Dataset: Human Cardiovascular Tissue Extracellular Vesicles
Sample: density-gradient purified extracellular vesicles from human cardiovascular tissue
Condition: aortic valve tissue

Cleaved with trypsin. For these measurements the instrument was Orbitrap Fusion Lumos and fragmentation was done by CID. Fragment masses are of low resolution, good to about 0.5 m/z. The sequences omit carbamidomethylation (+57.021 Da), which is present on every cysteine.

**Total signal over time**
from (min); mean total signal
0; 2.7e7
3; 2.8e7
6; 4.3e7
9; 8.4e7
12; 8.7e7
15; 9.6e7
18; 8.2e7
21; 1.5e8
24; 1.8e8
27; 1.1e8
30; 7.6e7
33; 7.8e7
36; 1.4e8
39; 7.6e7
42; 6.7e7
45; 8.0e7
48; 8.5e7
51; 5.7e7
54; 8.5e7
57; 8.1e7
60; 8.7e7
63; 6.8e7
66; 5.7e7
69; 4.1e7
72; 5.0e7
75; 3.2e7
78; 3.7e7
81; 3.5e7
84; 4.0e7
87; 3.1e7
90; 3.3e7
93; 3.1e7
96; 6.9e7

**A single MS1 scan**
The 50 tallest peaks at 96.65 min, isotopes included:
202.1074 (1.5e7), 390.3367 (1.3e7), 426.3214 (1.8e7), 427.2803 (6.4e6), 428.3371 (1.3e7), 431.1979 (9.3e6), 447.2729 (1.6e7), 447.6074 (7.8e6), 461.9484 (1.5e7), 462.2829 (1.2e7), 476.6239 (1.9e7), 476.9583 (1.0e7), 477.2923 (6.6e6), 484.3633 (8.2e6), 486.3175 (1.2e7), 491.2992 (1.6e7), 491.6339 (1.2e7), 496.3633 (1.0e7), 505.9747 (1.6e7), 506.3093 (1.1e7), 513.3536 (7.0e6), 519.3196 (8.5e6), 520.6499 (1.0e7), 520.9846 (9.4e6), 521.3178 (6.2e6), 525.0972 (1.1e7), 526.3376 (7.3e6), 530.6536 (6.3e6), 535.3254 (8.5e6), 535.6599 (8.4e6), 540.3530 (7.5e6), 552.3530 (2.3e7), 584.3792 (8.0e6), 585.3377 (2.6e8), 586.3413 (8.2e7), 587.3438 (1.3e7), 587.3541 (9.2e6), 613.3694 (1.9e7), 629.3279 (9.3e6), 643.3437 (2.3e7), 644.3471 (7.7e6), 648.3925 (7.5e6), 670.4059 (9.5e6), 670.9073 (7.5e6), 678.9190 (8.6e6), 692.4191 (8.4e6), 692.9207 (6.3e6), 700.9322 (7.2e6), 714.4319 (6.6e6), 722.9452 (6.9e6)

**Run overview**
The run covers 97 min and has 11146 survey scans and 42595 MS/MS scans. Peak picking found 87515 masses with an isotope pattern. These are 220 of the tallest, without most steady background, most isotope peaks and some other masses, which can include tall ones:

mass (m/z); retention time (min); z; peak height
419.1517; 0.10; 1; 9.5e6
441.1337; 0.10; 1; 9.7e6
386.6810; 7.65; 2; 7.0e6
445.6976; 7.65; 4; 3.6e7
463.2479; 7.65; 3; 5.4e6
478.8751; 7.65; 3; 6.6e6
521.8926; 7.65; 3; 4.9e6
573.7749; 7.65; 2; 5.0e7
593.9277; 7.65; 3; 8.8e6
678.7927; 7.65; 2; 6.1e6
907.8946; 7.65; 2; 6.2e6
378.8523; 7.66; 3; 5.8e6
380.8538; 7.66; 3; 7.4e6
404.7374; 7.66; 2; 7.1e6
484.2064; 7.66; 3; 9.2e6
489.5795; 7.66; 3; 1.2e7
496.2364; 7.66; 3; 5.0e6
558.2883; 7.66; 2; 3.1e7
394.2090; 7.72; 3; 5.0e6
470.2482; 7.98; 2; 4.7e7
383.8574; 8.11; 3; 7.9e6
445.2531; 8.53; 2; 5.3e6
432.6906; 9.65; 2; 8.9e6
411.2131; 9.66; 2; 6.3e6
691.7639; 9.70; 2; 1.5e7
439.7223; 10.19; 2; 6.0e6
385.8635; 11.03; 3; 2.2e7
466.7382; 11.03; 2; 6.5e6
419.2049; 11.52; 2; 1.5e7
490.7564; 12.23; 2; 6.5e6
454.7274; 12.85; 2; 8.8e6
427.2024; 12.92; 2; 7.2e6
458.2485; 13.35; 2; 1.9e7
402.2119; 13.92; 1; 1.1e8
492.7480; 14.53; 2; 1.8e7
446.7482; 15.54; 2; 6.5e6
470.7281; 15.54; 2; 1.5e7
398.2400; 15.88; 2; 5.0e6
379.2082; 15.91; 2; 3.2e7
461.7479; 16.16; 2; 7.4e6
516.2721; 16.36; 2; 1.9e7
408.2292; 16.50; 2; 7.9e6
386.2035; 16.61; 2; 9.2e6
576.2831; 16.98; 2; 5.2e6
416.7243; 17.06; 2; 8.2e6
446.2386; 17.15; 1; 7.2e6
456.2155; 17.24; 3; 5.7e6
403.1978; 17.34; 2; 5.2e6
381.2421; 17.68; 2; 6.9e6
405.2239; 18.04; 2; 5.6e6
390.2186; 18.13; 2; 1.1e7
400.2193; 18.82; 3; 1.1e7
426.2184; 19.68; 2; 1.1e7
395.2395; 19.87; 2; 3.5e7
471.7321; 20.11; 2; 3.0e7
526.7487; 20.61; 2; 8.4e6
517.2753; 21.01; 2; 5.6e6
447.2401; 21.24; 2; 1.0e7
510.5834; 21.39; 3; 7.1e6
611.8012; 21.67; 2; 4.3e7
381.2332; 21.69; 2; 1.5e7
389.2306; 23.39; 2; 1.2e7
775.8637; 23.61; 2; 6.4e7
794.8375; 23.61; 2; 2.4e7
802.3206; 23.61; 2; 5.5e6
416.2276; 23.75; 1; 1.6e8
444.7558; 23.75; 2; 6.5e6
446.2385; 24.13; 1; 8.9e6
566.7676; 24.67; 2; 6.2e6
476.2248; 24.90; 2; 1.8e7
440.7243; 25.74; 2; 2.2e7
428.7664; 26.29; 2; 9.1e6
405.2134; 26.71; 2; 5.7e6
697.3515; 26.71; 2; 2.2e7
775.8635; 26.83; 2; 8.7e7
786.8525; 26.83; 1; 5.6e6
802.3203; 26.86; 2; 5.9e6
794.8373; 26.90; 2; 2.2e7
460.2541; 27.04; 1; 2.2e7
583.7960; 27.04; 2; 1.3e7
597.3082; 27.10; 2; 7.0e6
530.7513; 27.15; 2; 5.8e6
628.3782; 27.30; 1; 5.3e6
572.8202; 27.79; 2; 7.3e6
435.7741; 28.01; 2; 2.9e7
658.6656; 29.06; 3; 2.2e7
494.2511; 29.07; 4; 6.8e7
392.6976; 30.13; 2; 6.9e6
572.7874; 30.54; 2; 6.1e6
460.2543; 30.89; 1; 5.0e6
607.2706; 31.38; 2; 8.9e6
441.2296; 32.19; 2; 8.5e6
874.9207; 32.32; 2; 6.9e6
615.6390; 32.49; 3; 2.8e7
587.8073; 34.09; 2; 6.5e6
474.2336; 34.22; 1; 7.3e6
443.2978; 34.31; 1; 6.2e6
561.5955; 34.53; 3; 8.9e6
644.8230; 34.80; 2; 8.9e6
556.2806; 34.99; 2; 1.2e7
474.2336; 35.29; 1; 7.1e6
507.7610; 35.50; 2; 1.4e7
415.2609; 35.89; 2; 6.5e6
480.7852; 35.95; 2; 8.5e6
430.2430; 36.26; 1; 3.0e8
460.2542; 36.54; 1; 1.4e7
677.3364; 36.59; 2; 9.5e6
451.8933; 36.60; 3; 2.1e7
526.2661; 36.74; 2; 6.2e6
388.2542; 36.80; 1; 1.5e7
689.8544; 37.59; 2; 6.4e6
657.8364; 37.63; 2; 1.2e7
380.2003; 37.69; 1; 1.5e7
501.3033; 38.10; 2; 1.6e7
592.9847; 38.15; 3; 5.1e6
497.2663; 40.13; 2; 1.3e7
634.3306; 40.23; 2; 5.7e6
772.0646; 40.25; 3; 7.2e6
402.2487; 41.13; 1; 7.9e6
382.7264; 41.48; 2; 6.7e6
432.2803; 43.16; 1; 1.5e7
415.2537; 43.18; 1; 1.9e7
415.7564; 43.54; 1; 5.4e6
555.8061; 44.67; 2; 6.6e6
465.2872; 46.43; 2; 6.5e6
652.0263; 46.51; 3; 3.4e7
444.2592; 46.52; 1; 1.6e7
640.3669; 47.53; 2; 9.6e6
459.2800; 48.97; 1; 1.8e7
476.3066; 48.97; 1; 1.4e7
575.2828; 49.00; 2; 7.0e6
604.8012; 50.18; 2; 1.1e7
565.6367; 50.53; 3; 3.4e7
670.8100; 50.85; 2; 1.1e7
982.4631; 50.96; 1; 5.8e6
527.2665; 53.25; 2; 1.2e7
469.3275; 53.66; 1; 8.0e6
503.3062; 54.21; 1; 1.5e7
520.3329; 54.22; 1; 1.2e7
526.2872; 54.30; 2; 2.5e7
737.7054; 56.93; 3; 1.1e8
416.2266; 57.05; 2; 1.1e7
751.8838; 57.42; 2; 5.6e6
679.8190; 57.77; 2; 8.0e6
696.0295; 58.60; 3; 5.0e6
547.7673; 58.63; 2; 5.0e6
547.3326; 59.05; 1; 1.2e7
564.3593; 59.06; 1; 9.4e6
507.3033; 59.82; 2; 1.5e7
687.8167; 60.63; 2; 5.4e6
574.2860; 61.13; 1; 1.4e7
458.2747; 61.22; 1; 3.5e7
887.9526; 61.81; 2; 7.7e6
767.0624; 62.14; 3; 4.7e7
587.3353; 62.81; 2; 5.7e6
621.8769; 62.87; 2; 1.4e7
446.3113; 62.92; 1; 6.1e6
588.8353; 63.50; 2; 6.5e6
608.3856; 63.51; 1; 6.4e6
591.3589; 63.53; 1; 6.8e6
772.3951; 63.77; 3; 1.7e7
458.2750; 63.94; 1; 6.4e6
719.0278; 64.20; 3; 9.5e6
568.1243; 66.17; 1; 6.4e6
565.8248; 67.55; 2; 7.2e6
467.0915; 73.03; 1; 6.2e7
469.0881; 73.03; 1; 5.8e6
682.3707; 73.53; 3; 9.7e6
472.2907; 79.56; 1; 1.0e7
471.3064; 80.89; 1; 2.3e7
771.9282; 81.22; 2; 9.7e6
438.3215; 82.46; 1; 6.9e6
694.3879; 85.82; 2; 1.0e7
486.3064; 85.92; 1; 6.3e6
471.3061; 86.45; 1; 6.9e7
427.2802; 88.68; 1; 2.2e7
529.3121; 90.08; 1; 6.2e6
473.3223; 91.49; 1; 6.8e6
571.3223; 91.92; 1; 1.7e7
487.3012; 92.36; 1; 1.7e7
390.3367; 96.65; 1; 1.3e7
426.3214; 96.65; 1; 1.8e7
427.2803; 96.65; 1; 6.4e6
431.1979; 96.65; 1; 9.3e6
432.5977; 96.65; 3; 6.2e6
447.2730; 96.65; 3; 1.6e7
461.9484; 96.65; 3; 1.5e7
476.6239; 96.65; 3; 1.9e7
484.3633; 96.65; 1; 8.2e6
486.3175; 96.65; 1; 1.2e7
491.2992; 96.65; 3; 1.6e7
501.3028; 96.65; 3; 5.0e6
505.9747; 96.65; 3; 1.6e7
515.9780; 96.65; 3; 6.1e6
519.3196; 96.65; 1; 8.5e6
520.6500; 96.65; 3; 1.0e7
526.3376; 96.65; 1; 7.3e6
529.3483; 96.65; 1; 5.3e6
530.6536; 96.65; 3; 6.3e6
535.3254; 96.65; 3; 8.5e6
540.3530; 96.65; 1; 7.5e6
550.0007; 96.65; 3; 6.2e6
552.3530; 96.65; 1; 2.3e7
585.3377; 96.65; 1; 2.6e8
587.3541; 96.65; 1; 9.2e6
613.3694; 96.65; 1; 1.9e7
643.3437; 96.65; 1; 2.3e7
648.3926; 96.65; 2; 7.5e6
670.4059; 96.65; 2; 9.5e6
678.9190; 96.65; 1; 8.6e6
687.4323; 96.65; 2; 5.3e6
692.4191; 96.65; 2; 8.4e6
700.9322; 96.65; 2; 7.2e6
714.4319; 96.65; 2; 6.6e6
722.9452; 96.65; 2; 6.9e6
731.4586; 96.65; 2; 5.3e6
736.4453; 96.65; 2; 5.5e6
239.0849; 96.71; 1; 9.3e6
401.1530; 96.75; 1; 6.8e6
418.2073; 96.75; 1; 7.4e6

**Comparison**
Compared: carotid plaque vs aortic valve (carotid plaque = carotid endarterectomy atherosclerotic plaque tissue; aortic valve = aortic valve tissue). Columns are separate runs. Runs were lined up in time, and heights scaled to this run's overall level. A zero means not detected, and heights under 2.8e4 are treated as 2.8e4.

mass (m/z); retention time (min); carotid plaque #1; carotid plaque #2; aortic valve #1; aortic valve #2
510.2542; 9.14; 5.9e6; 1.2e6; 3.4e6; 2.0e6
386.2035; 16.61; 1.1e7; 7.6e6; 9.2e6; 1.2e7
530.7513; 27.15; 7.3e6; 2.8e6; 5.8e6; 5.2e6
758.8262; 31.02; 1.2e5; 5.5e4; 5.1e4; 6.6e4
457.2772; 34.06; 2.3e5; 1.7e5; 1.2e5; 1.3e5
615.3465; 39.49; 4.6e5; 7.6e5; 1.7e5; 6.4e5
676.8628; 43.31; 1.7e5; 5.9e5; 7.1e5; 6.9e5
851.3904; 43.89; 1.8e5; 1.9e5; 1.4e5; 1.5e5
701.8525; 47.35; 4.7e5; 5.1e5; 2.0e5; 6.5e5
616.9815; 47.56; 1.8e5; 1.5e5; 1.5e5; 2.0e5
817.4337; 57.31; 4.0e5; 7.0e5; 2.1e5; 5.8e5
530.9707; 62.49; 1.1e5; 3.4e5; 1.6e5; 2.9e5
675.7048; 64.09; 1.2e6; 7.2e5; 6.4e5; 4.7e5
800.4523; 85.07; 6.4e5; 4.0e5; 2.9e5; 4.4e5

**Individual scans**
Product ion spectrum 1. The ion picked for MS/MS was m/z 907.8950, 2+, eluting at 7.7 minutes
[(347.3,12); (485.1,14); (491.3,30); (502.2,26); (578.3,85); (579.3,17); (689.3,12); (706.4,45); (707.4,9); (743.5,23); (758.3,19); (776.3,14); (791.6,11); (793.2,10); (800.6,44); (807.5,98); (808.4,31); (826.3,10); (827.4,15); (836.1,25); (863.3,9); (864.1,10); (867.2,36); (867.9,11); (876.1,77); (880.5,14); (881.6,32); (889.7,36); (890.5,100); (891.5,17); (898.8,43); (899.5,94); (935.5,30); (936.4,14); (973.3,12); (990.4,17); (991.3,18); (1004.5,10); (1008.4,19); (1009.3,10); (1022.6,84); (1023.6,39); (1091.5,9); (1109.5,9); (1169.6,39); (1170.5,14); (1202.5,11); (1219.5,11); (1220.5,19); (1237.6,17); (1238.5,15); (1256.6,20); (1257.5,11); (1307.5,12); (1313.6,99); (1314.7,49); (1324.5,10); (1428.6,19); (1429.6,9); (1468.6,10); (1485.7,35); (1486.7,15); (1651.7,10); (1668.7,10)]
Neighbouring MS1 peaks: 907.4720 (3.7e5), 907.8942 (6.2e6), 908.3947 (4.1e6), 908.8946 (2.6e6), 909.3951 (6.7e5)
Sequence: SGANGDGSM[+15.9949]SQTQSGSTVK
Posterior probability: 99%
Peak labels:
y3+: 347.3
b6-NH3+: 485.1
y5+: 491.3
b6+: 502.2
y6+: 578.3
y6+ isotope: 579.3
y7-NH3+: 689.3
y7+: 706.4
y7+ isotope: 707.4
y15++: 743.5
b9-NH3+: 776.3
y16-H2O++: 791.6
b9+: 793.2
y16++: 800.6
y8+: 807.5
y8+ isotope: 808.4
y17++: 836.1
b10-NH3+: 863.3
parent-H2O++: 898.8
y9+: 935.5
y9+ isotope: 936.4
b11-H2O+: 990.4
b11-NH3+: 991.3
y10-H2O+: 1004.5
b11+: 1008.4
b11+ isotope: 1009.3
y10+: 1022.6
y10+ isotope: 1023.6
b12-H2O+: 1091.5
b12+: 1109.5
y11+: 1169.6
y11+ isotope: 1170.5
b13-H2O+: 1219.5
b13-NH3+: 1220.5
b13+: 1237.6
b13+ isotope: 1238.5
y12+: 1256.6
y12+ isotope: 1257.5
b14-NH3+: 1307.5
y13+: 1313.6
y13+ isotope: 1314.7
b14+: 1324.5
y14+: 1428.6
y14+ isotope: 1429.6
b16+: 1468.6
y15+: 1485.7
y15+ isotope: 1486.7
b18-NH3+: 1651.7
b18+: 1668.7

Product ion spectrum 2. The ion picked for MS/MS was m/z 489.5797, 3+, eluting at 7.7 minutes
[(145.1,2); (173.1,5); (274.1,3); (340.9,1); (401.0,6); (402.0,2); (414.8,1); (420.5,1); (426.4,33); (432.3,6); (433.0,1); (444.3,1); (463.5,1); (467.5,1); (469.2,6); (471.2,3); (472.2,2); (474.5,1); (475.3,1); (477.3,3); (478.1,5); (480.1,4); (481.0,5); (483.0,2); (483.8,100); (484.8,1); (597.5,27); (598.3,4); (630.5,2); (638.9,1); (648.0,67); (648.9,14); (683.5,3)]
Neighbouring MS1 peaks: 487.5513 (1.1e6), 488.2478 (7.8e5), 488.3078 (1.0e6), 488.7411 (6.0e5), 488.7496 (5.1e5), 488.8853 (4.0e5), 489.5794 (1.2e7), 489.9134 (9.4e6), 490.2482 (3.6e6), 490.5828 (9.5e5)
Sequence: TATPQQAQEVHEK
Posterior probability: 90%
Peak labels:
b2+: 173.1
b3+: 274.1
y11-H2O+++: 426.4
y11+++: 432.3
b9-H2O++: 469.2
a5+: 471.2
parent-H2O+++: 483.8
y10++: 597.5
y11++: 648.0
y12++: 683.5

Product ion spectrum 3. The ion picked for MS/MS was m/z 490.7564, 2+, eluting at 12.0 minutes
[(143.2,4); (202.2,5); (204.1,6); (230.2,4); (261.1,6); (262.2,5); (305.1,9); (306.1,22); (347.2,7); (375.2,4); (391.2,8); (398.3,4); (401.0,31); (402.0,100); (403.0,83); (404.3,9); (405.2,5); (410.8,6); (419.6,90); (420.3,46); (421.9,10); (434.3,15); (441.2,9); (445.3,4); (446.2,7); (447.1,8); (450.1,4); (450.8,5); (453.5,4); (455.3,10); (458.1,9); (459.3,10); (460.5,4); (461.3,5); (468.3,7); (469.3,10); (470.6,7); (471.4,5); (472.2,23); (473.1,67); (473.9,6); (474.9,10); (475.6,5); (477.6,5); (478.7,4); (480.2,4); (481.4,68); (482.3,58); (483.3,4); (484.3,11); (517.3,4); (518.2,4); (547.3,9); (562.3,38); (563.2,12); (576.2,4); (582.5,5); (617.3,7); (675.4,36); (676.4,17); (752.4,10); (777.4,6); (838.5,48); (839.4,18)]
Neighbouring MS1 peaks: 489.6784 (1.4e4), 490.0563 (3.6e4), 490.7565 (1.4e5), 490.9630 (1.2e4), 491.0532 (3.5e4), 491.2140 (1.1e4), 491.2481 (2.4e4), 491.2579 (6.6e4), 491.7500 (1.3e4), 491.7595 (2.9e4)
Sequence: AAYLQETGK
Posterior probability: 99%
Peak labels:
b2+: 143.2
y2+: 204.1
y3+: 305.1
b3+: 306.1
a4+: 391.2
y7++: 419.6
y4+: 434.3
y8++: 455.3
parent-H2O++: 481.4
b5+: 547.3
y5+: 562.3
y5+ isotope: 563.2
y6+: 675.4
b6+: 676.4
b7+: 777.4
y7+: 838.5
y7+ isotope: 839.4

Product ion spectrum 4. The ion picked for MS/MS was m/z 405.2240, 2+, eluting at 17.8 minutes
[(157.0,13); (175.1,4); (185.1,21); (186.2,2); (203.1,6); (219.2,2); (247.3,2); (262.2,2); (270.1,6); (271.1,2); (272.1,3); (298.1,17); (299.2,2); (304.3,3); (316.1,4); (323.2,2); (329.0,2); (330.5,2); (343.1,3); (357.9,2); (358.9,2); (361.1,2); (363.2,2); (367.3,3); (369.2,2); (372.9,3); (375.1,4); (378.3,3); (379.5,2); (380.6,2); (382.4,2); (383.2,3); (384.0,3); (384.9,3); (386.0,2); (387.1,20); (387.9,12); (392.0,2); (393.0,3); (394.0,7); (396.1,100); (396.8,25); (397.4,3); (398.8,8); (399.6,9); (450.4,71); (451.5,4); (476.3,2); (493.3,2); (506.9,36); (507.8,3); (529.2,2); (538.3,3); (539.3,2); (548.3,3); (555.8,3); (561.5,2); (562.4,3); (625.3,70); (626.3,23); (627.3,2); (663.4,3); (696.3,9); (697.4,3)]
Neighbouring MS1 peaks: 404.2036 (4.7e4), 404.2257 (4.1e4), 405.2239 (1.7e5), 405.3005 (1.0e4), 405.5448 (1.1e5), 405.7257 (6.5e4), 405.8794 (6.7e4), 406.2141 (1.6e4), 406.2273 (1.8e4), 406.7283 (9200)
Sequence: LASYLDK
Posterior probability: 98%
Peak labels:
a2+: 157.0
b2+: 185.1
y2+: 262.2
b3+: 272.1
y3+: 375.1
parent-H2O++: 396.1
y4+: 538.3
b5+: 548.3
y5+: 625.3
y5+ isotope: 626.3
b6+: 663.4
y6+: 696.3
y6+ isotope: 697.4

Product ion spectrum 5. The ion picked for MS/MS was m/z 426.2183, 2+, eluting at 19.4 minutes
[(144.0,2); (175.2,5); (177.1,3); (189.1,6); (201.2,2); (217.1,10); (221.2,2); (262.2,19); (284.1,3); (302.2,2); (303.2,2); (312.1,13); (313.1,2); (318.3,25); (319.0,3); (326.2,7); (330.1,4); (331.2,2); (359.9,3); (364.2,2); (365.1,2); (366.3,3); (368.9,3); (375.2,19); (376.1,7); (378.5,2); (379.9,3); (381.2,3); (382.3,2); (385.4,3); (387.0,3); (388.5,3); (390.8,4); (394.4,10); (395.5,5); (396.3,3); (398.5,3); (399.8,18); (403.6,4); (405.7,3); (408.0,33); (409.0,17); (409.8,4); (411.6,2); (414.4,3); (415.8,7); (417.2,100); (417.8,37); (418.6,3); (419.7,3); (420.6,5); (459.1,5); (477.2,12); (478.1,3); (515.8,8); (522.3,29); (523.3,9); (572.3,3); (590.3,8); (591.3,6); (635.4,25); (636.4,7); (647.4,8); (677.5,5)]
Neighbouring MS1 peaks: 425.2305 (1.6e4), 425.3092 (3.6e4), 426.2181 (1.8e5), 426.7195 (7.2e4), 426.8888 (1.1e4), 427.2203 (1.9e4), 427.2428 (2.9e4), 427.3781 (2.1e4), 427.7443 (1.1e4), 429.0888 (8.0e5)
Sequence: DTLM[+15.9949]ISR
Posterior probability: 99%
Peak labels:
y1+: 175.2
a2+: 189.1
b2+: 217.1
y2+: 262.2
a3+: 302.2
b3-H2O+: 312.1
y5++: 318.3
b3+: 330.1
y3+: 375.2
parent-H2O++: 417.2
b4+: 477.2
b4+ isotope: 478.1
y4+: 522.3
y4+ isotope: 523.3
b5-H2O+: 572.3
b5+: 590.3
y5+: 635.4
y5+ isotope: 636.4

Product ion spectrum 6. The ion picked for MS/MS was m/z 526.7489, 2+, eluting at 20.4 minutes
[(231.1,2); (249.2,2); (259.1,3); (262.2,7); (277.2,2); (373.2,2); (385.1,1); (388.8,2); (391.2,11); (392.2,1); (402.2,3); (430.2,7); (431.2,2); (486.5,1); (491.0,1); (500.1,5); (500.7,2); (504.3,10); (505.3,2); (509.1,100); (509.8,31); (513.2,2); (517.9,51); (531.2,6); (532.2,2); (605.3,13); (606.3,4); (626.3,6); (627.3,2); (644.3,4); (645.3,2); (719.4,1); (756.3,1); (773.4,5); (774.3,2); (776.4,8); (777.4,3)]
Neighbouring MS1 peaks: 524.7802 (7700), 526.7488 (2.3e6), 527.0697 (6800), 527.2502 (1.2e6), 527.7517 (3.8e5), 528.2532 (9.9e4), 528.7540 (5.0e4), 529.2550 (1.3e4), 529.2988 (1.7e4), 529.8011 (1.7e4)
Sequence: EFGNTLEDK
Posterior probability: 99%
Peak labels:
b2-H2O+: 259.1
y2+: 262.2
y3+: 391.2
y3+ isotope: 392.2
b4-H2O+: 430.2
y4+: 504.3
y4+ isotope: 505.3
parent-H2O++: 517.9
b5-H2O+: 531.2
y5+: 605.3
y5+ isotope: 606.3
b6-H2O+: 644.3
b7-H2O+: 773.4
y7+: 776.4
y7+ isotope: 777.4

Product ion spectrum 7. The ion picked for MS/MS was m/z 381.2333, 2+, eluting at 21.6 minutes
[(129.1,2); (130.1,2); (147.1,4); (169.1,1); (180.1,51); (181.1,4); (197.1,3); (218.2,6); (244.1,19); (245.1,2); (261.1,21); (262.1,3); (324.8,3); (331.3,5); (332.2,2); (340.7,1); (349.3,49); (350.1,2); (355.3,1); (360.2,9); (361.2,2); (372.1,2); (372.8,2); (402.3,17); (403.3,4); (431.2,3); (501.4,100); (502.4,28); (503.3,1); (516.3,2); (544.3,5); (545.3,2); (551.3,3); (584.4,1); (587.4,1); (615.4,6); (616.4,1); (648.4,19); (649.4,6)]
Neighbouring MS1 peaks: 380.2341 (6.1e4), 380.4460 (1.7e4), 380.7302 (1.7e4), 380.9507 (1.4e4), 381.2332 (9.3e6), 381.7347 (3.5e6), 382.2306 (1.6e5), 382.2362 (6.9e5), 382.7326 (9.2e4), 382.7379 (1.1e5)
Sequence: LM[+15.9949]VALAK
Posterior probability: 99%
Peak labels:
y1-H2O+: 129.1
y1+: 147.1
y2+: 218.2
b2+: 261.1
y6++: 324.8
y3+: 331.3
b3+: 360.2
b3+ isotope: 361.2
y4+: 402.3
b4+: 431.2
y5+: 501.4
y5+ isotope: 502.4
b5+: 544.3
b5+ isotope: 545.3
b6+: 615.4
b6+ isotope: 616.4
y6+: 648.4
y6+ isotope: 649.4

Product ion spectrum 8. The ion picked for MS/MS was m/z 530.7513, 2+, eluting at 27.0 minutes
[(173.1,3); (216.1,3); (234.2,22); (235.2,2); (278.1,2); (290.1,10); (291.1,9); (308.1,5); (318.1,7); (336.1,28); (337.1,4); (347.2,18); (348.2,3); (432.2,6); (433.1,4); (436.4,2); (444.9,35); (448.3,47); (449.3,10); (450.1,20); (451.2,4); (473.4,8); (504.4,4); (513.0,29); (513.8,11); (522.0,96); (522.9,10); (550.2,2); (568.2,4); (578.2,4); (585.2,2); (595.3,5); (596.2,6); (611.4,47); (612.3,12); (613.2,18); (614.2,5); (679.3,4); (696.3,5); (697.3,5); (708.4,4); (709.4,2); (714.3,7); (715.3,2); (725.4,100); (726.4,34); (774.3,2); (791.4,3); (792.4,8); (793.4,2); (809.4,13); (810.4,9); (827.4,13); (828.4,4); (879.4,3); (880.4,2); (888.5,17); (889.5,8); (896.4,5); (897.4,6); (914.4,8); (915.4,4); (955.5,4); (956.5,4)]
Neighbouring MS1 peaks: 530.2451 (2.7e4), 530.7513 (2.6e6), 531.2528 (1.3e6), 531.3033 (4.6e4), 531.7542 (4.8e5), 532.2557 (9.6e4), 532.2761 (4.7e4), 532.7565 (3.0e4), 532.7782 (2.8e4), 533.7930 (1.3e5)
Sequence: DGYNYTLSK
Posterior probability: 99%
Peak labels:
b2+: 173.1
y2+: 234.2
a3+: 308.1
b3-H2O+: 318.1
b3+: 336.1
y3+: 347.2
b4-H2O+: 432.2
y7++: 444.9
y4+: 448.3
y4+ isotope: 449.3
b4+: 450.1
b4+ isotope: 451.2
y8++: 473.4
parent-H2O++: 522.0
b5-H2O+: 595.3
b5-NH3+: 596.2
y5+: 611.4
y5+ isotope: 612.3
b5+: 613.2
b5+ isotope: 614.2
b6-H2O+: 696.3
y6-NH3+: 708.4
y6-NH3+ isotope: 709.4
b6+: 714.3
b6+ isotope: 715.3
y6+: 725.4
y6+ isotope: 726.4
b7-H2O+: 809.4
b7+: 827.4
b7+ isotope: 828.4
y7+: 888.5
y7+ isotope: 889.5
b8-H2O+: 896.4
b8-NH3+: 897.4
b8+: 914.4
b8+ isotope: 915.4

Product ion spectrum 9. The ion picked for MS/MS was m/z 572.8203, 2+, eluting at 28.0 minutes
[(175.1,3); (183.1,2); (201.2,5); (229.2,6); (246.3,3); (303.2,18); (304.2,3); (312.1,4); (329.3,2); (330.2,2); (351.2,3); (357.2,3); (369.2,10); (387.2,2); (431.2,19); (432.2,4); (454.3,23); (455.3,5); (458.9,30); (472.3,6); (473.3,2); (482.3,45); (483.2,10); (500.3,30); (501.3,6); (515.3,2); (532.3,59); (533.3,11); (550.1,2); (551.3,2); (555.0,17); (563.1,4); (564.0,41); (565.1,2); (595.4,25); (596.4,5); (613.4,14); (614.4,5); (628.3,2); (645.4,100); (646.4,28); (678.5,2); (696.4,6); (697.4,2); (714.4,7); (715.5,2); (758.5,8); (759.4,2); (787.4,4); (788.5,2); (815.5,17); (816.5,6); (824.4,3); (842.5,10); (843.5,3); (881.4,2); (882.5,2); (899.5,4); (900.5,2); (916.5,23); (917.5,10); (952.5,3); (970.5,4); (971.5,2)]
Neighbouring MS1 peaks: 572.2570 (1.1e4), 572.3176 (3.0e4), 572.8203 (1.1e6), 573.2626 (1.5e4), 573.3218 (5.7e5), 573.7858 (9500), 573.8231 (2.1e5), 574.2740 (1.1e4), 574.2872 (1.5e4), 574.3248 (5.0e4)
Sequence: EVTGIITQGAR
Posterior probability: 99%
Peak labels:
y1+: 175.1
a2+: 201.2
y2+: 246.3
y3+: 303.2
b3-H2O+: 312.1
b3+: 330.2
b4-H2O+: 369.2
b4+: 387.2
y4+: 431.2
y4+ isotope: 432.2
y9++: 458.9
a5+: 472.3
b5-H2O+: 482.3
b5-H2O+ isotope: 483.2
b5+: 500.3
b5+ isotope: 501.3
y5-NH3+: 515.3
y5+: 532.3
y5+ isotope: 533.3
parent-H2O++: 564.0
b6-H2O+: 595.4
b6-H2O+ isotope: 596.4
b6+: 613.4
b6+ isotope: 614.4
y6-NH3+: 628.3
y6+: 645.4
y6+ isotope: 646.4
b7-H2O+: 696.4
b7-H2O+ isotope: 697.4
b7+: 714.4
b7+ isotope: 715.5
y7+: 758.5
y7+ isotope: 759.4
y8+: 815.5
y8+ isotope: 816.5
b8-H2O+: 824.4
b8+: 842.5
b8+ isotope: 843.5
y9+: 916.5
y9+ isotope: 917.5
b10-H2O+: 952.5
b10+: 970.5
b10+ isotope: 971.5

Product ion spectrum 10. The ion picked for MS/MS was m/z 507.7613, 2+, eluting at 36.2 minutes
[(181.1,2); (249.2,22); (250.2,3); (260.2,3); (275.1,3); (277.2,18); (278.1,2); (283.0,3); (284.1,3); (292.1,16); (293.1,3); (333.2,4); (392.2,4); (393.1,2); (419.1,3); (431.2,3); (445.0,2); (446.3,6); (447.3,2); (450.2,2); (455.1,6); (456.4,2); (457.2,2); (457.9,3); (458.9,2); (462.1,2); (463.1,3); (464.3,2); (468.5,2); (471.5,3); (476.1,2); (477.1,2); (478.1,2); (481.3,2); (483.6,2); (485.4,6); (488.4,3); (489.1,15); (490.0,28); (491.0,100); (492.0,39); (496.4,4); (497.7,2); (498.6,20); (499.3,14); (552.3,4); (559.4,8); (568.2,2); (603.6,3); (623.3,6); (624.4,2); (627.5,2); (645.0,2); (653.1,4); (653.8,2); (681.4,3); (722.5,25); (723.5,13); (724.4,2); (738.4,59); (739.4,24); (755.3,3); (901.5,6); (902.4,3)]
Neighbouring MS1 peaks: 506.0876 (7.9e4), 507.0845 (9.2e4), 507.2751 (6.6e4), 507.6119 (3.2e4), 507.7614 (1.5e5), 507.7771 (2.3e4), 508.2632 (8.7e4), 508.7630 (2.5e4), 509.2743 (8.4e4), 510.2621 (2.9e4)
Sequence: LYDAYELK
Posterior probability: 98%
Peak labels:
a2+: 249.2
y2+: 260.2
b2+: 277.2
b3+: 392.2
parent-H2O++: 498.6
y4+: 552.3
y5+: 623.3
y5+ isotope: 624.4
y6+: 738.4
y6+ isotope: 739.4
b6+: 755.3
y7+: 901.5
y7+ isotope: 902.4

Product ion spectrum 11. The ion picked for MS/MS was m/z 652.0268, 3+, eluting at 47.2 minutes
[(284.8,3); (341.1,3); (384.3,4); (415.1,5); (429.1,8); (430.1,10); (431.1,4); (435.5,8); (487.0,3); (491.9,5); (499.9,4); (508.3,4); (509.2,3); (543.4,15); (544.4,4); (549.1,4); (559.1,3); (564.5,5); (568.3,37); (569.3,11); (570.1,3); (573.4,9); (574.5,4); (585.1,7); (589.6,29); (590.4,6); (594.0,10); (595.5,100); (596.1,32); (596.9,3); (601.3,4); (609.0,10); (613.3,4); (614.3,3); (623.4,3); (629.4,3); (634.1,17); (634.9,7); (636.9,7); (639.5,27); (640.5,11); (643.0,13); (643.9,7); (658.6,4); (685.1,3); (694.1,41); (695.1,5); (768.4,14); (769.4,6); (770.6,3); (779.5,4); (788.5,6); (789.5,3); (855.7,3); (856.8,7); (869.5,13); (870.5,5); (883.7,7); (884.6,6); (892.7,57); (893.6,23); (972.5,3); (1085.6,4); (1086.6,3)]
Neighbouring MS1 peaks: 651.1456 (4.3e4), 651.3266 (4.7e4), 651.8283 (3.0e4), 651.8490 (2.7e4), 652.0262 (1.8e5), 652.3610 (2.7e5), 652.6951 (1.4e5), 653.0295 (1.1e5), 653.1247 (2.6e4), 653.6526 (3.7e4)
Sequence: VAPEEHPVLLTEAPLNPK
Posterior probability: 70%
Also possible: VAPDEHPILLTEAPLNPK, probability 30%
Different peptides fit this precursor.
Peak labels for the first candidate:
b8++: 430.1
y8++: 435.5
b9++: 487.0
y9++: 491.9
b5-H2O+: 508.3
b10++: 543.4
y5+: 568.3
y5+ isotope: 569.3
b11++: 594.0
y16+++: 595.5
y6+: 639.5
y6+ isotope: 640.5
b12++: 658.6
b13++: 694.1
y7+: 768.4
y7+ isotope: 769.4
y14++: 779.5
y8+: 869.5
y8+ isotope: 870.5
y16++: 892.7
b9+: 972.5
b10+: 1085.6
b10+ isotope: 1086.6

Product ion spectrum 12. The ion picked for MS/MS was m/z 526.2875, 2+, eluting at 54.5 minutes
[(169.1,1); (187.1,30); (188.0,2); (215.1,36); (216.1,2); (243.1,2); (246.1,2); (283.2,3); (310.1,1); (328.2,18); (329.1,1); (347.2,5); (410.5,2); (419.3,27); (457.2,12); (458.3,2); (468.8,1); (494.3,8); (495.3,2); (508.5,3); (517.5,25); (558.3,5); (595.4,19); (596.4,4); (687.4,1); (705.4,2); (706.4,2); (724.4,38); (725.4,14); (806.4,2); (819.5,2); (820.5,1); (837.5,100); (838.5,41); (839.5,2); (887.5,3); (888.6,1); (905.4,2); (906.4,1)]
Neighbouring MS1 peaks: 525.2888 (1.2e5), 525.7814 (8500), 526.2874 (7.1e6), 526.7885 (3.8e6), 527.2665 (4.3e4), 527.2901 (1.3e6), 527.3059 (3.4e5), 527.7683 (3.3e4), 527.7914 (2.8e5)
Sequence: DVLETFTVK
Posterior probability: 99%
Peak labels:
a2+: 187.1
b2+: 215.1
b3+: 328.2
y3+: 347.2
y7++: 419.3
b4+: 457.2
b4+ isotope: 458.3
y4+: 494.3
y4+ isotope: 495.3
parent-H2O++: 517.5
b5+: 558.3
y5+: 595.4
y5+ isotope: 596.4
b6-H2O+: 687.4
b6+: 705.4
y6+: 724.4
y6+ isotope: 725.4
b7+: 806.4
y7-H2O+: 819.5
y7+: 837.5
y7+ isotope: 838.5
b8-H2O+: 887.5
b8-H2O+ isotope: 888.6
b8+: 905.4
b8+ isotope: 906.4

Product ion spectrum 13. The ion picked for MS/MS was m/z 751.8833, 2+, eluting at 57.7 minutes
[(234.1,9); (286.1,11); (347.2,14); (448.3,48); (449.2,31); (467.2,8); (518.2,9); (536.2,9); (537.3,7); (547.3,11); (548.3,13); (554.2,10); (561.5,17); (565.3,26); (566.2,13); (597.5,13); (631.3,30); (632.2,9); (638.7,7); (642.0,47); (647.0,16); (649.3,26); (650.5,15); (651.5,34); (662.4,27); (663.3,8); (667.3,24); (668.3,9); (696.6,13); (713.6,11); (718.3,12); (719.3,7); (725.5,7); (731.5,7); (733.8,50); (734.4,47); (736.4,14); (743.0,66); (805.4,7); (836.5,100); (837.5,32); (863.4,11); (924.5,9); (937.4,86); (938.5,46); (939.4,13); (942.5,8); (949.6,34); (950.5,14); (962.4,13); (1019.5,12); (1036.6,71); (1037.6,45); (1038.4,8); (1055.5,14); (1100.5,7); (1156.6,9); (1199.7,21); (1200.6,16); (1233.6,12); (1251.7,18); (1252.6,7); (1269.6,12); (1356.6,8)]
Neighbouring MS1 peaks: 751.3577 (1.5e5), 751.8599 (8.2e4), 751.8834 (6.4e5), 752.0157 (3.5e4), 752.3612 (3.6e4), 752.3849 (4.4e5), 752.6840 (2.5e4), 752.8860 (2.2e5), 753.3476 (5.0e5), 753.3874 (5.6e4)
Sequence: DSTYSLSSTLTLSK
Posterior probability: 99%
Peak labels:
y2+: 234.1
b3-H2O+: 286.1
y3+: 347.2
y4+: 448.3
b4+: 467.2
b5-H2O+: 536.2
b5+: 554.2
y5+: 561.5
y12-H2O++: 642.0
b6-H2O+: 649.3
y6+: 662.4
y6+ isotope: 663.3
b6+: 667.3
b6+ isotope: 668.3
y7-H2O+: 731.5
b7-H2O+: 736.4
parent-H2O++: 743.0
y8+: 836.5
y8+ isotope: 837.5
b9-H2O+: 924.5
b9+: 942.5
y9+: 949.6
y9+ isotope: 950.5
y10+: 1036.6
y10+ isotope: 1037.6
b10+: 1055.5
b11+: 1156.6
y11+: 1199.7
y11+ isotope: 1200.6
b12-H2O+: 1251.7
b12+: 1269.6
b13+: 1356.6

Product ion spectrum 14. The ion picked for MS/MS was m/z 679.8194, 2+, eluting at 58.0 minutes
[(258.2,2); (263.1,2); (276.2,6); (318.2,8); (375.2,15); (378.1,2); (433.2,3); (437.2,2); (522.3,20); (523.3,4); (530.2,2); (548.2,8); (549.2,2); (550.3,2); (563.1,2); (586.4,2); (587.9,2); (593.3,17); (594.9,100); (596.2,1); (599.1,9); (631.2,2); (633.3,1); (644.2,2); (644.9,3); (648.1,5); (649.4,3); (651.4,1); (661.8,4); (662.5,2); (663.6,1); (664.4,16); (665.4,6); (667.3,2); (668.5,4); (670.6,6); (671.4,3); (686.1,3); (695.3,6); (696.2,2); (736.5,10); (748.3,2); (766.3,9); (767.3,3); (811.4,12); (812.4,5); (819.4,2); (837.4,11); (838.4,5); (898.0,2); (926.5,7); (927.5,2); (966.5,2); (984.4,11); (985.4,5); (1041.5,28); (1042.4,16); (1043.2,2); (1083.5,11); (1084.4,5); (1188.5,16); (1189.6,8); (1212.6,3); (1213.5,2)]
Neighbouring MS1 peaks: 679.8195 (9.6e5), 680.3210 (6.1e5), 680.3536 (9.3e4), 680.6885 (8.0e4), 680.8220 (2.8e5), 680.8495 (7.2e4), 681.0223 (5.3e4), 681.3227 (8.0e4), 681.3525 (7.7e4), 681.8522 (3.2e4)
Sequence: AVM[+15.9949]DDFAAFVEK
Posterior probability: 99%
Peak labels:
y2+: 276.2
b3+: 318.2
y3+: 375.2
b4+: 433.2
y4+: 522.3
y4+ isotope: 523.3
b5-H2O+: 530.2
b5+: 548.2
b5+ isotope: 549.2
y5+: 593.3
y10++: 594.9
y6+: 664.4
y6+ isotope: 665.4
a6+: 667.3
b6+: 695.3
b6+ isotope: 696.2
b7-H2O+: 748.3
b7+: 766.3
b7+ isotope: 767.3
y7+: 811.4
y7+ isotope: 812.4
b8-H2O+: 819.4
b8+: 837.4
b8+ isotope: 838.4
y8+: 926.5
y8+ isotope: 927.5
b9+: 984.4
b9+ isotope: 985.4
y9+: 1041.5
y9+ isotope: 1042.4
b10+: 1083.5
b10+ isotope: 1084.4
y10+: 1188.5
y10+ isotope: 1189.6
b11+: 1212.6
b11+ isotope: 1213.5

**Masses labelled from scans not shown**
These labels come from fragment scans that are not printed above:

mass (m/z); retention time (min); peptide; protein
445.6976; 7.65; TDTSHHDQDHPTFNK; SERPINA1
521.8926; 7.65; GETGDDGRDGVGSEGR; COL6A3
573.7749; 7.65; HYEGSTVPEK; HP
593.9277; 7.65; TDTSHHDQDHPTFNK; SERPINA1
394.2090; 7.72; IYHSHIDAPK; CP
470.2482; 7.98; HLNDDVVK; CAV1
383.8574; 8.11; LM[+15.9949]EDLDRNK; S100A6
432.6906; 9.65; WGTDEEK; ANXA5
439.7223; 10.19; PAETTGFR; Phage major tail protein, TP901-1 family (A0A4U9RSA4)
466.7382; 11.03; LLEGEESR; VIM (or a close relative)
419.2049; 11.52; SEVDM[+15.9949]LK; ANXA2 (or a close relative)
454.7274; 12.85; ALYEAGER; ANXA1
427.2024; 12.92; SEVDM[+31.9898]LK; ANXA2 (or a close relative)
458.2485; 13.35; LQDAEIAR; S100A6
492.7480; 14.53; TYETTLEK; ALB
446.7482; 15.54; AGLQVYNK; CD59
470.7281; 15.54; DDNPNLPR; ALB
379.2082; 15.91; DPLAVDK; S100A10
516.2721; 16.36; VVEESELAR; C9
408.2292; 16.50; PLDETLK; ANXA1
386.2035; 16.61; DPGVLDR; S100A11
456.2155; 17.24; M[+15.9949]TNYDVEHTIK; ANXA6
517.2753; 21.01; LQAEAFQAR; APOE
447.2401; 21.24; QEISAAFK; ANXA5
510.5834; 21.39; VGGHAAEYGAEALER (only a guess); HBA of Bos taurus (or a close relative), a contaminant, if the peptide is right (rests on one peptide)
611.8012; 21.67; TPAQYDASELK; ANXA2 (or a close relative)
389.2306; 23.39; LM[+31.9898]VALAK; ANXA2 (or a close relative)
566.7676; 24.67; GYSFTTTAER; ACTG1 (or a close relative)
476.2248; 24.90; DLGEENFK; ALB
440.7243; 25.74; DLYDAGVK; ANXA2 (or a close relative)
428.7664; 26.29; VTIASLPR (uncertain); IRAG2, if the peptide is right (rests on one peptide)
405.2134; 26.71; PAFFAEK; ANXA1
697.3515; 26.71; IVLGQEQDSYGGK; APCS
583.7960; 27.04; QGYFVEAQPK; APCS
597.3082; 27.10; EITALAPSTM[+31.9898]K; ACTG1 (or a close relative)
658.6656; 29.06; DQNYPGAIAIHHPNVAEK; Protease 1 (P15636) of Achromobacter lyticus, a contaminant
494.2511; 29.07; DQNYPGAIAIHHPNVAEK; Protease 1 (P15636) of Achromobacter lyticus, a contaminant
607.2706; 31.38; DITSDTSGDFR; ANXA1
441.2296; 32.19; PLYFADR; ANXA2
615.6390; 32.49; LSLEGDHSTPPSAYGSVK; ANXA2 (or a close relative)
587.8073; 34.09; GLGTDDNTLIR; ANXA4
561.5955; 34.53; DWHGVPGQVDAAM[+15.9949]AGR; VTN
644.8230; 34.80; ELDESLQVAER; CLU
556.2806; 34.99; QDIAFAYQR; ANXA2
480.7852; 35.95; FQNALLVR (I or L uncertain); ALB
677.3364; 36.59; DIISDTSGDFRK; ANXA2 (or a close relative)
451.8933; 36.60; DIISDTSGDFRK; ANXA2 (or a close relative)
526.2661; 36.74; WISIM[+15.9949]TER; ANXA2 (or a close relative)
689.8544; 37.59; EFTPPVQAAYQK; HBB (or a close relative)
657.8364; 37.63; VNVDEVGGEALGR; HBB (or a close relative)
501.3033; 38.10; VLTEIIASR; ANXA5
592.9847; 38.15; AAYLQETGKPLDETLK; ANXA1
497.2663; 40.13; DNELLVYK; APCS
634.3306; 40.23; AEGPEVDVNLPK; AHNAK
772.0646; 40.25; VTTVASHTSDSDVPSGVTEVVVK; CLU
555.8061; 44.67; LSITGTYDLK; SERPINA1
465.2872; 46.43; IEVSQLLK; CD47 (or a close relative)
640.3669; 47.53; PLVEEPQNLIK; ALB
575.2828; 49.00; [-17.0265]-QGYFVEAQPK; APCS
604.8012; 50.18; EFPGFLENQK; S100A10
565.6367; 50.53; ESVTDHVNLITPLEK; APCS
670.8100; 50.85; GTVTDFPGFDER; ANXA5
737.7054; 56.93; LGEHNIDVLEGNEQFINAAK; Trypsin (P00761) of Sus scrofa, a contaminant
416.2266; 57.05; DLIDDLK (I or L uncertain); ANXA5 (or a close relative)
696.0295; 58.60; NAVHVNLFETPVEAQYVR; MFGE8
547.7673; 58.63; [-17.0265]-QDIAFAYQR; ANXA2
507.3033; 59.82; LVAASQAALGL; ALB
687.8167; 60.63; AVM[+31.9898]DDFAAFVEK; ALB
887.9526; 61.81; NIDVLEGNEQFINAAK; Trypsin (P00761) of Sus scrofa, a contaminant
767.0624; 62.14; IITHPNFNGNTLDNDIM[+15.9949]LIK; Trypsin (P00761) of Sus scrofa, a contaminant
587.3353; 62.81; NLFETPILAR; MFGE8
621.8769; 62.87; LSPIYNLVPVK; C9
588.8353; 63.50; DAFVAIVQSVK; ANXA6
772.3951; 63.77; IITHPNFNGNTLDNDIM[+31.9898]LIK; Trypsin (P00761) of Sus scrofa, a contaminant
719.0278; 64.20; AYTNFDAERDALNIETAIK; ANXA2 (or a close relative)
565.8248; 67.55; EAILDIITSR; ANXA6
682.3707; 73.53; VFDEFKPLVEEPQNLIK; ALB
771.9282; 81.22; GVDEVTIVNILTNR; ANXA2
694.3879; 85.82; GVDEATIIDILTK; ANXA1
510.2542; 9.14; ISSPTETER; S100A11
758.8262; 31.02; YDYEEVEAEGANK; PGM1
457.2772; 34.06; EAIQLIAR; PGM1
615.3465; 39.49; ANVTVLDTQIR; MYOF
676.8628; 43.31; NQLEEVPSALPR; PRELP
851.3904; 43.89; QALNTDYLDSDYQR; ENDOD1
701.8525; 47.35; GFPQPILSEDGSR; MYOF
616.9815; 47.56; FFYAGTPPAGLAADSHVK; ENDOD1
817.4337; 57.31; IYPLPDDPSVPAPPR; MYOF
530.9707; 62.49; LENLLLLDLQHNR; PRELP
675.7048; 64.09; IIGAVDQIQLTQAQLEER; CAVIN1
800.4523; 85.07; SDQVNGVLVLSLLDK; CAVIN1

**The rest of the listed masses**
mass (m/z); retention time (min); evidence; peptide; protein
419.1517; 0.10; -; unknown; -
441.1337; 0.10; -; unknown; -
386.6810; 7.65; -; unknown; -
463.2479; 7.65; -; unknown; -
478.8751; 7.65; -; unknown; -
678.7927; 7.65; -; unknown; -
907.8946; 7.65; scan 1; SGANGDGSM[+15.9949]SQTQSGSTVK; Protease 1 (P15636) of Achromobacter lyticus, a contaminant
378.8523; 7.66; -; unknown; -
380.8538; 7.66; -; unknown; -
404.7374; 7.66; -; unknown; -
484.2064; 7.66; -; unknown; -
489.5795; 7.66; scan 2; TATPQQAQEVHEK; TPI1
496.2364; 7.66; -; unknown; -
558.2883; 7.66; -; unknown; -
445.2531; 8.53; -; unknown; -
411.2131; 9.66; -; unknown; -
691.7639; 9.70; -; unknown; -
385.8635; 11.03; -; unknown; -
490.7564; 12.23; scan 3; AAYLQETGK; ANXA1
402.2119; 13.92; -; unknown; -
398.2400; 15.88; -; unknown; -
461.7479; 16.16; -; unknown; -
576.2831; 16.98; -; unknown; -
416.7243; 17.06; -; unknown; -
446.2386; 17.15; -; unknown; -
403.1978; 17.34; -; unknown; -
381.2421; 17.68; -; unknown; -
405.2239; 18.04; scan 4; LASYLDK; KRT9 (or a close relative), a contaminant
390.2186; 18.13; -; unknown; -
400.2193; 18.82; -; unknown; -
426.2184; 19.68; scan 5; DTLM[+15.9949]ISR; Immunoglobulin gamma-1 heavy chain (P0DOX5) (or a close relative)
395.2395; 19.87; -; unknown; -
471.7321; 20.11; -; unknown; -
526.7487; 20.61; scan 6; EFGNTLEDK; APOC1
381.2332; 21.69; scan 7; LM[+15.9949]VALAK; ANXA2 (or a close relative)
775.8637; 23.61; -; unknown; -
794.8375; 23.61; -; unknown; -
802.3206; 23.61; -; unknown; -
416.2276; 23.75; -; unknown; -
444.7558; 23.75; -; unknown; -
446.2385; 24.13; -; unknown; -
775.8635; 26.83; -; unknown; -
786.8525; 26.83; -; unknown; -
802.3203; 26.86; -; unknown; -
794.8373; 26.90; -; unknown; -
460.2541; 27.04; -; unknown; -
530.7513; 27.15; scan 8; DGYNYTLSK; S100A11
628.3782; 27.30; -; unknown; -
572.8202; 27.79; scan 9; EVTGIITQGAR; MFGE8
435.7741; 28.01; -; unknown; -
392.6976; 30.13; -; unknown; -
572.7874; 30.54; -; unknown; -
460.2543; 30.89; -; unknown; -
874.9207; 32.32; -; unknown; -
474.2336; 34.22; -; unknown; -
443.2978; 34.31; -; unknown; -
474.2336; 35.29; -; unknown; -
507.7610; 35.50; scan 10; LYDAYELK; ANXA5
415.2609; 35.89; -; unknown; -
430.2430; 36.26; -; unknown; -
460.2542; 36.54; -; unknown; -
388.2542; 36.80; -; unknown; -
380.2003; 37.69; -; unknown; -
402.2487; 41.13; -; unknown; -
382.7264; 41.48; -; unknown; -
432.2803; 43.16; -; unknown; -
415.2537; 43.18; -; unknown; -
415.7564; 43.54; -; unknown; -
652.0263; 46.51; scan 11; VAPEEHPVLLTEAPLNPK (uncertain); ACTG1 (or a close relative), if the peptide is right
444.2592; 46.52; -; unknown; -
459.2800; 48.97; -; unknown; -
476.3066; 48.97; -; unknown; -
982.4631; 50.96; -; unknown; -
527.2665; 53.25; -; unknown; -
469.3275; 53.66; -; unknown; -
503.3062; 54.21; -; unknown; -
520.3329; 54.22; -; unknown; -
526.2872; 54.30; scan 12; DVLETFTVK; CD9
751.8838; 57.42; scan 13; DSTYSLSSTLTLSK; Immunoglobulin kappa light chain (P0DOX7) (or a close relative)
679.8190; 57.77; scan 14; AVM[+15.9949]DDFAAFVEK; ALB
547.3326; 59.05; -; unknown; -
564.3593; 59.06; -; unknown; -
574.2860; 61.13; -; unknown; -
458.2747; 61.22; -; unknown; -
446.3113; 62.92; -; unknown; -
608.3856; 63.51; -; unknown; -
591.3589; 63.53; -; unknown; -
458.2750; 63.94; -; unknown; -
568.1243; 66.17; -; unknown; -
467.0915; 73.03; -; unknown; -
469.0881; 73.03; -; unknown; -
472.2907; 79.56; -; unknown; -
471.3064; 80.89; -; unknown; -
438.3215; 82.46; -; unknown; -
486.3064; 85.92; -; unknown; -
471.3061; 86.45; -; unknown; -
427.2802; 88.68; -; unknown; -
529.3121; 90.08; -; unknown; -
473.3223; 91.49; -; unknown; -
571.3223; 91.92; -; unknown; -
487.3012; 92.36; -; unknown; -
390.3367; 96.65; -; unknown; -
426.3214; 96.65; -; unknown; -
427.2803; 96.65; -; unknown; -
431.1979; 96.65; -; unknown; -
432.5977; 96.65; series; probably an ethoxylated polymer, one of a series 44.026 Da apart in neutral mass; -
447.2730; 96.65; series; probably an ethoxylated polymer, one of a series 44.026 Da apart in neutral mass; -
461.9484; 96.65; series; probably an ethoxylated polymer, one of a series 44.026 Da apart in neutral mass; -
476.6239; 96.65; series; probably an ethoxylated polymer, one of a series 44.026 Da apart in neutral mass; -
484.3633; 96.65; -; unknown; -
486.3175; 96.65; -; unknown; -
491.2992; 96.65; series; probably an ethoxylated polymer, one of a series 44.026 Da apart in neutral mass; -
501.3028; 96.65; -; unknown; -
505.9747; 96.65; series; probably an ethoxylated polymer, one of a series 44.026 Da apart in neutral mass; -
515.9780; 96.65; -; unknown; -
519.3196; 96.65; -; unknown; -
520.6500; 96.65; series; probably an ethoxylated polymer, one of a series 44.026 Da apart in neutral mass; -
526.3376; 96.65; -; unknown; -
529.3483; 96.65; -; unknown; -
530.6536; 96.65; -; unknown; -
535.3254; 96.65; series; probably an ethoxylated polymer, one of a series 44.026 Da apart in neutral mass; -
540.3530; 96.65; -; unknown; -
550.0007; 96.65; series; probably an ethoxylated polymer, one of a series 44.026 Da apart in neutral mass; -
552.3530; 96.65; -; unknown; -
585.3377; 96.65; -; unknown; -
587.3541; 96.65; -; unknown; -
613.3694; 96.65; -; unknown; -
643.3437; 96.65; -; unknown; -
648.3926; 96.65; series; probably an ethoxylated polymer, one of a series 44.026 Da apart in neutral mass; -
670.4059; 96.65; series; probably an ethoxylated polymer, one of a series 44.026 Da apart in neutral mass; -
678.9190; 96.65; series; probably an ethoxylated polymer, one of a series 44.026 Da apart in neutral mass; -
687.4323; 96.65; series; probably an ethoxylated polymer, one of a series 44.026 Da apart in neutral mass; -
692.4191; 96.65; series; probably an ethoxylated polymer, one of a series 44.026 Da apart in neutral mass; -
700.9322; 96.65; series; probably an ethoxylated polymer, one of a series 44.026 Da apart in neutral mass; -
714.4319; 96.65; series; probably an ethoxylated polymer, one of a series 44.026 Da apart in neutral mass; -
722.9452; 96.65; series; probably an ethoxylated polymer, one of a series 44.026 Da apart in neutral mass; -
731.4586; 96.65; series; probably an ethoxylated polymer, one of a series 44.026 Da apart in neutral mass; -
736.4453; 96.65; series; probably an ethoxylated polymer, one of a series 44.026 Da apart in neutral mass; -
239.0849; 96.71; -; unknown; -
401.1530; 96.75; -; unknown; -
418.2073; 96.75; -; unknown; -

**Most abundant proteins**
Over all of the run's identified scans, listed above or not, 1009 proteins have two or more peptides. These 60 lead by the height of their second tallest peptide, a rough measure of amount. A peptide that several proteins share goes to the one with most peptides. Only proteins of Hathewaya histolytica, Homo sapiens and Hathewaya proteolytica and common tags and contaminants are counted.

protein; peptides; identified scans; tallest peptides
Trypsin (P00761, Sus scrofa), a common contaminant; 14; 194; 1.1e8 6.4e7 4.7e7
Annexin A2 (ANXA2, P07355); 37; 129; 4.3e7 4.2e7 2.8e7
Albumin (ALB, P02768); 29; 98; 4.4e7 3.0e7 2.1e7
Serum amyloid P-component (APCS, P02743); 13; 34; 3.4e7 2.2e7 1.3e7
Actin, cytoplasmic 2 (ACTG1, P63261); 24; 89; 3.4e7 1.9e7 1.5e7
Annexin A5 (ANXA5, P08758); 30; 87; 1.6e7 1.4e7 1.1e7
Complement component C9 (C9, P02748); 13; 28; 1.9e7 1.4e7 4.9e6
Hemoglobin subunit beta (HBB, P68871); 11; 28; 1.6e7 1.2e7 6.4e6
Protein S100-A10 (S100A10, P60903); 2; 6; 3.2e7 1.1e7
Annexin A1 (ANXA1, P04083); 26; 81; 1.1e7 1.0e7 8.9e6
Immunoglobulin gamma-1 heavy chain (P0DOX5) (or a close relative); 15; 33; 1.1e7 8.6e6 2.6e6
Protein S100-A6 (S100A6, P06703); 3; 12; 1.9e7 7.9e6 2.3e6
Annexin A6 (ANXA6, P08133); 40; 94; 1.0e7 7.2e6 6.5e6
Clusterin (CLU, P10909); 22; 51; 8.9e6 7.2e6 2.6e6
Alpha-1-antitrypsin (SERPINA1, P01009); 17; 61; 8.8e6 6.6e6 4.4e6
Protease 1 (P15636, Achromobacter lyticus), a common contaminant; 40; 89; 6.8e7 6.2e6 4.7e6
Protein S100-A11 (S100A11, P31949); 5; 13; 9.2e6 5.8e6 3.4e6
Neuroblast differentiation-associated protein AHNAK (AHNAK, Q09666); 176; 271; 8.4e6 5.7e6 4.9e6
Lactadherin (MFGE8, Q08431); 12; 28; 7.3e6 5.7e6 5.0e6
Apolipoprotein E (APOE, P02649); 21; 41; 7.8e6 5.6e6 2.1e6
Vimentin (VIM, P08670); 33; 62; 6.5e6 5.5e6 4.0e6
Vitronectin (VTN, P04004); 13; 61; 8.9e6 4.8e6 3.7e6
Haptoglobin (HP, P00738); 14; 21; 5.0e7 4.8e6 4.1e6
Keratin, type II cytoskeletal 1 (KRT1, P04264), a common contaminant; 19; 35; 4.7e6 4.5e6 4.3e6
Leukocyte surface antigen CD47 (CD47, Q08722); 3; 4; 6.5e6 4.4e6 1.9e6
Phage major tail protein, TP901-1 family (NCTC503_02179, A0A4U9RSA4, Hathewaya histolytica); 8; 18; 6.0e6 4.3e6 2.1e6
Integrin beta-1 (ITGB1, P05556); 13; 22; 3.8e6 3.8e6 2.7e6
Annexin A4 (ANXA4, P09525); 17; 53; 6.5e6 3.7e6 2.9e6
Apolipoprotein A-I (APOA1, P02647); 16; 33; 5.3e6 3.7e6 3.7e6
Keratin, type I cytoskeletal 9 (KRT9, P35527), a common contaminant; 23; 51; 5.6e6 3.5e6 2.9e6
Alpha-enolase (ENO1, P06733); 12; 31; 3.9e6 3.5e6 3.0e6
All-trans-retinol dehydrogenase [NAD(+)] ADH1B (ADH1B, P00325); 9; 13; 4.7e6 3.1e6 2.7e6
Calmodulin-1 (CALM1, P0DP23); 5; 13; 3.8e6 3.1e6 1.8e6
Guanine nucleotide-binding protein G(i) subunit alpha-2 (GNAI2, P04899); 10; 30; 5.3e6 3.0e6 2.0e6
Immunoglobulin kappa light chain (P0DOX7); 10; 40; 5.6e6 2.9e6 5.5e5
Collagen alpha-1(VI) chain (COL6A1, P12109); 13; 27; 3.5e6 2.9e6 1.6e6
C-reactive protein (CRP, P02741); 3; 5; 3.5e6 2.9e6 7.5e4
Peroxiredoxin-1 (PRDX1, Q06830); 10; 17; 3.9e6 2.6e6 2.2e6
Brain acid soluble protein 1 (BASP1, P80723); 15; 27; 4.5e6 2.5e6 1.6e6
Ubiquitin-ribosomal protein eL40 fusion protein (UBA52, P62987) (or a close relative); 3; 9; 4.4e6 2.5e6 7.9e5
Collagen alpha-3(VI) chain (COL6A3, P12111); 48; 66; 4.9e6 2.4e6 2.3e6
Ceruloplasmin (CP, P00450); 22; 32; 5.0e6 2.3e6 1.7e6
Guanine nucleotide-binding protein G(I)/G(S)/G(T) subunit beta-1 (GNB1, P62873); 6; 15; 7.2e6 2.3e6 1.8e6
CD99 antigen (CD99, P14209); 5; 8; 3.0e6 2.3e6 1.5e5
Heat shock protein beta-1 (HSPB1, P04792); 9; 19; 2.5e6 2.2e6 1.6e6
Caveolin-1 (CAV1, Q03135); 6; 13; 4.7e7 2.2e6 5.3e5
Pyruvate kinase PKM (PKM, P14618); 16; 38; 2.9e6 2.1e6 2.1e6
Apolipoprotein B-100 (APOB, P04114); 116; 200; 2.9e6 2.0e6 1.9e6
Gelsolin (GSN, P06396); 12; 32; 2.9e6 1.9e6 6.4e5
Apolipoprotein C-I (APOC1, P02654); 2; 4; 8.4e6 1.9e6
Sodium/potassium-transporting ATPase subunit alpha-1 (ATP1A1, P05023); 26; 61; 2.2e6 1.8e6 1.2e6
Peptidyl-prolyl cis-trans isomerase A (PPIA, P62937); 9; 17; 2.0e6 1.8e6 4.3e5
Guanine nucleotide-binding protein G(I)/G(S)/G(O) subunit gamma-12 (GNG12, Q9UBI6); 4; 6; 4.6e6 1.8e6 3.4e5
Lysosome-associated membrane glycoprotein 1 (LAMP1, P11279); 5; 6; 1.8e6 1.7e6 1.1e6
Endoplasmin (HSP90B1, P14625); 28; 40; 2.5e6 1.6e6 1.3e6
Annexin A11 (ANXA11, P50995); 11; 14; 1.7e6 1.6e6 1.0e6
HLA class II histocompatibility antigen, DR alpha chain (HLA-DRA, P01903); 4; 12; 1.6e6 1.6e6 6.1e5
Complement C3 (C3, P01024); 33; 55; 1.6e6 1.5e6 7.6e5
Collagenase ColG (colG, Q9X721, Hathewaya histolytica); 29; 48; 2.1e6 1.5e6 1.3e6
Heat shock protein HSP 90-beta (HSP90AB1, P08238); 17; 27; 1.6e6 1.5e6 1.1e6

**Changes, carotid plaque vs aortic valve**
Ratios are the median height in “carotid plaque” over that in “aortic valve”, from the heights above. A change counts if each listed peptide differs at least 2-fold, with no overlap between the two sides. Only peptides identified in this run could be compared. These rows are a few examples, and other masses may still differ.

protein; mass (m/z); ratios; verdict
Caveolae-associated protein 1 (CAVIN1, Q6NZI2); 675.7048, 800.4523; 1.7, 1.4; not clearly different
Phosphoglucomutase-1 (PGM1, P36871); 457.2772, 758.8262; 1.6, 1.5; not clearly different
Myoferlin (MYOF, Q9NZM1); 817.4337, 701.8525, 615.3465; 1.4, 1.2, 1.51; not clearly different
Endonuclease domain-containing 1 protein (ENDOD1, O94919); 616.9815, 851.3904; 0.94, 1.3; not clearly different
Protein S100-A11 (S100A11, P31949); 386.2035, 530.7513, 510.2542; 0.88, 0.92, 1.3; not clearly different
Prolargin (PRELP, P51888); 676.8628, 530.9707; 0.54, 1; not clearly different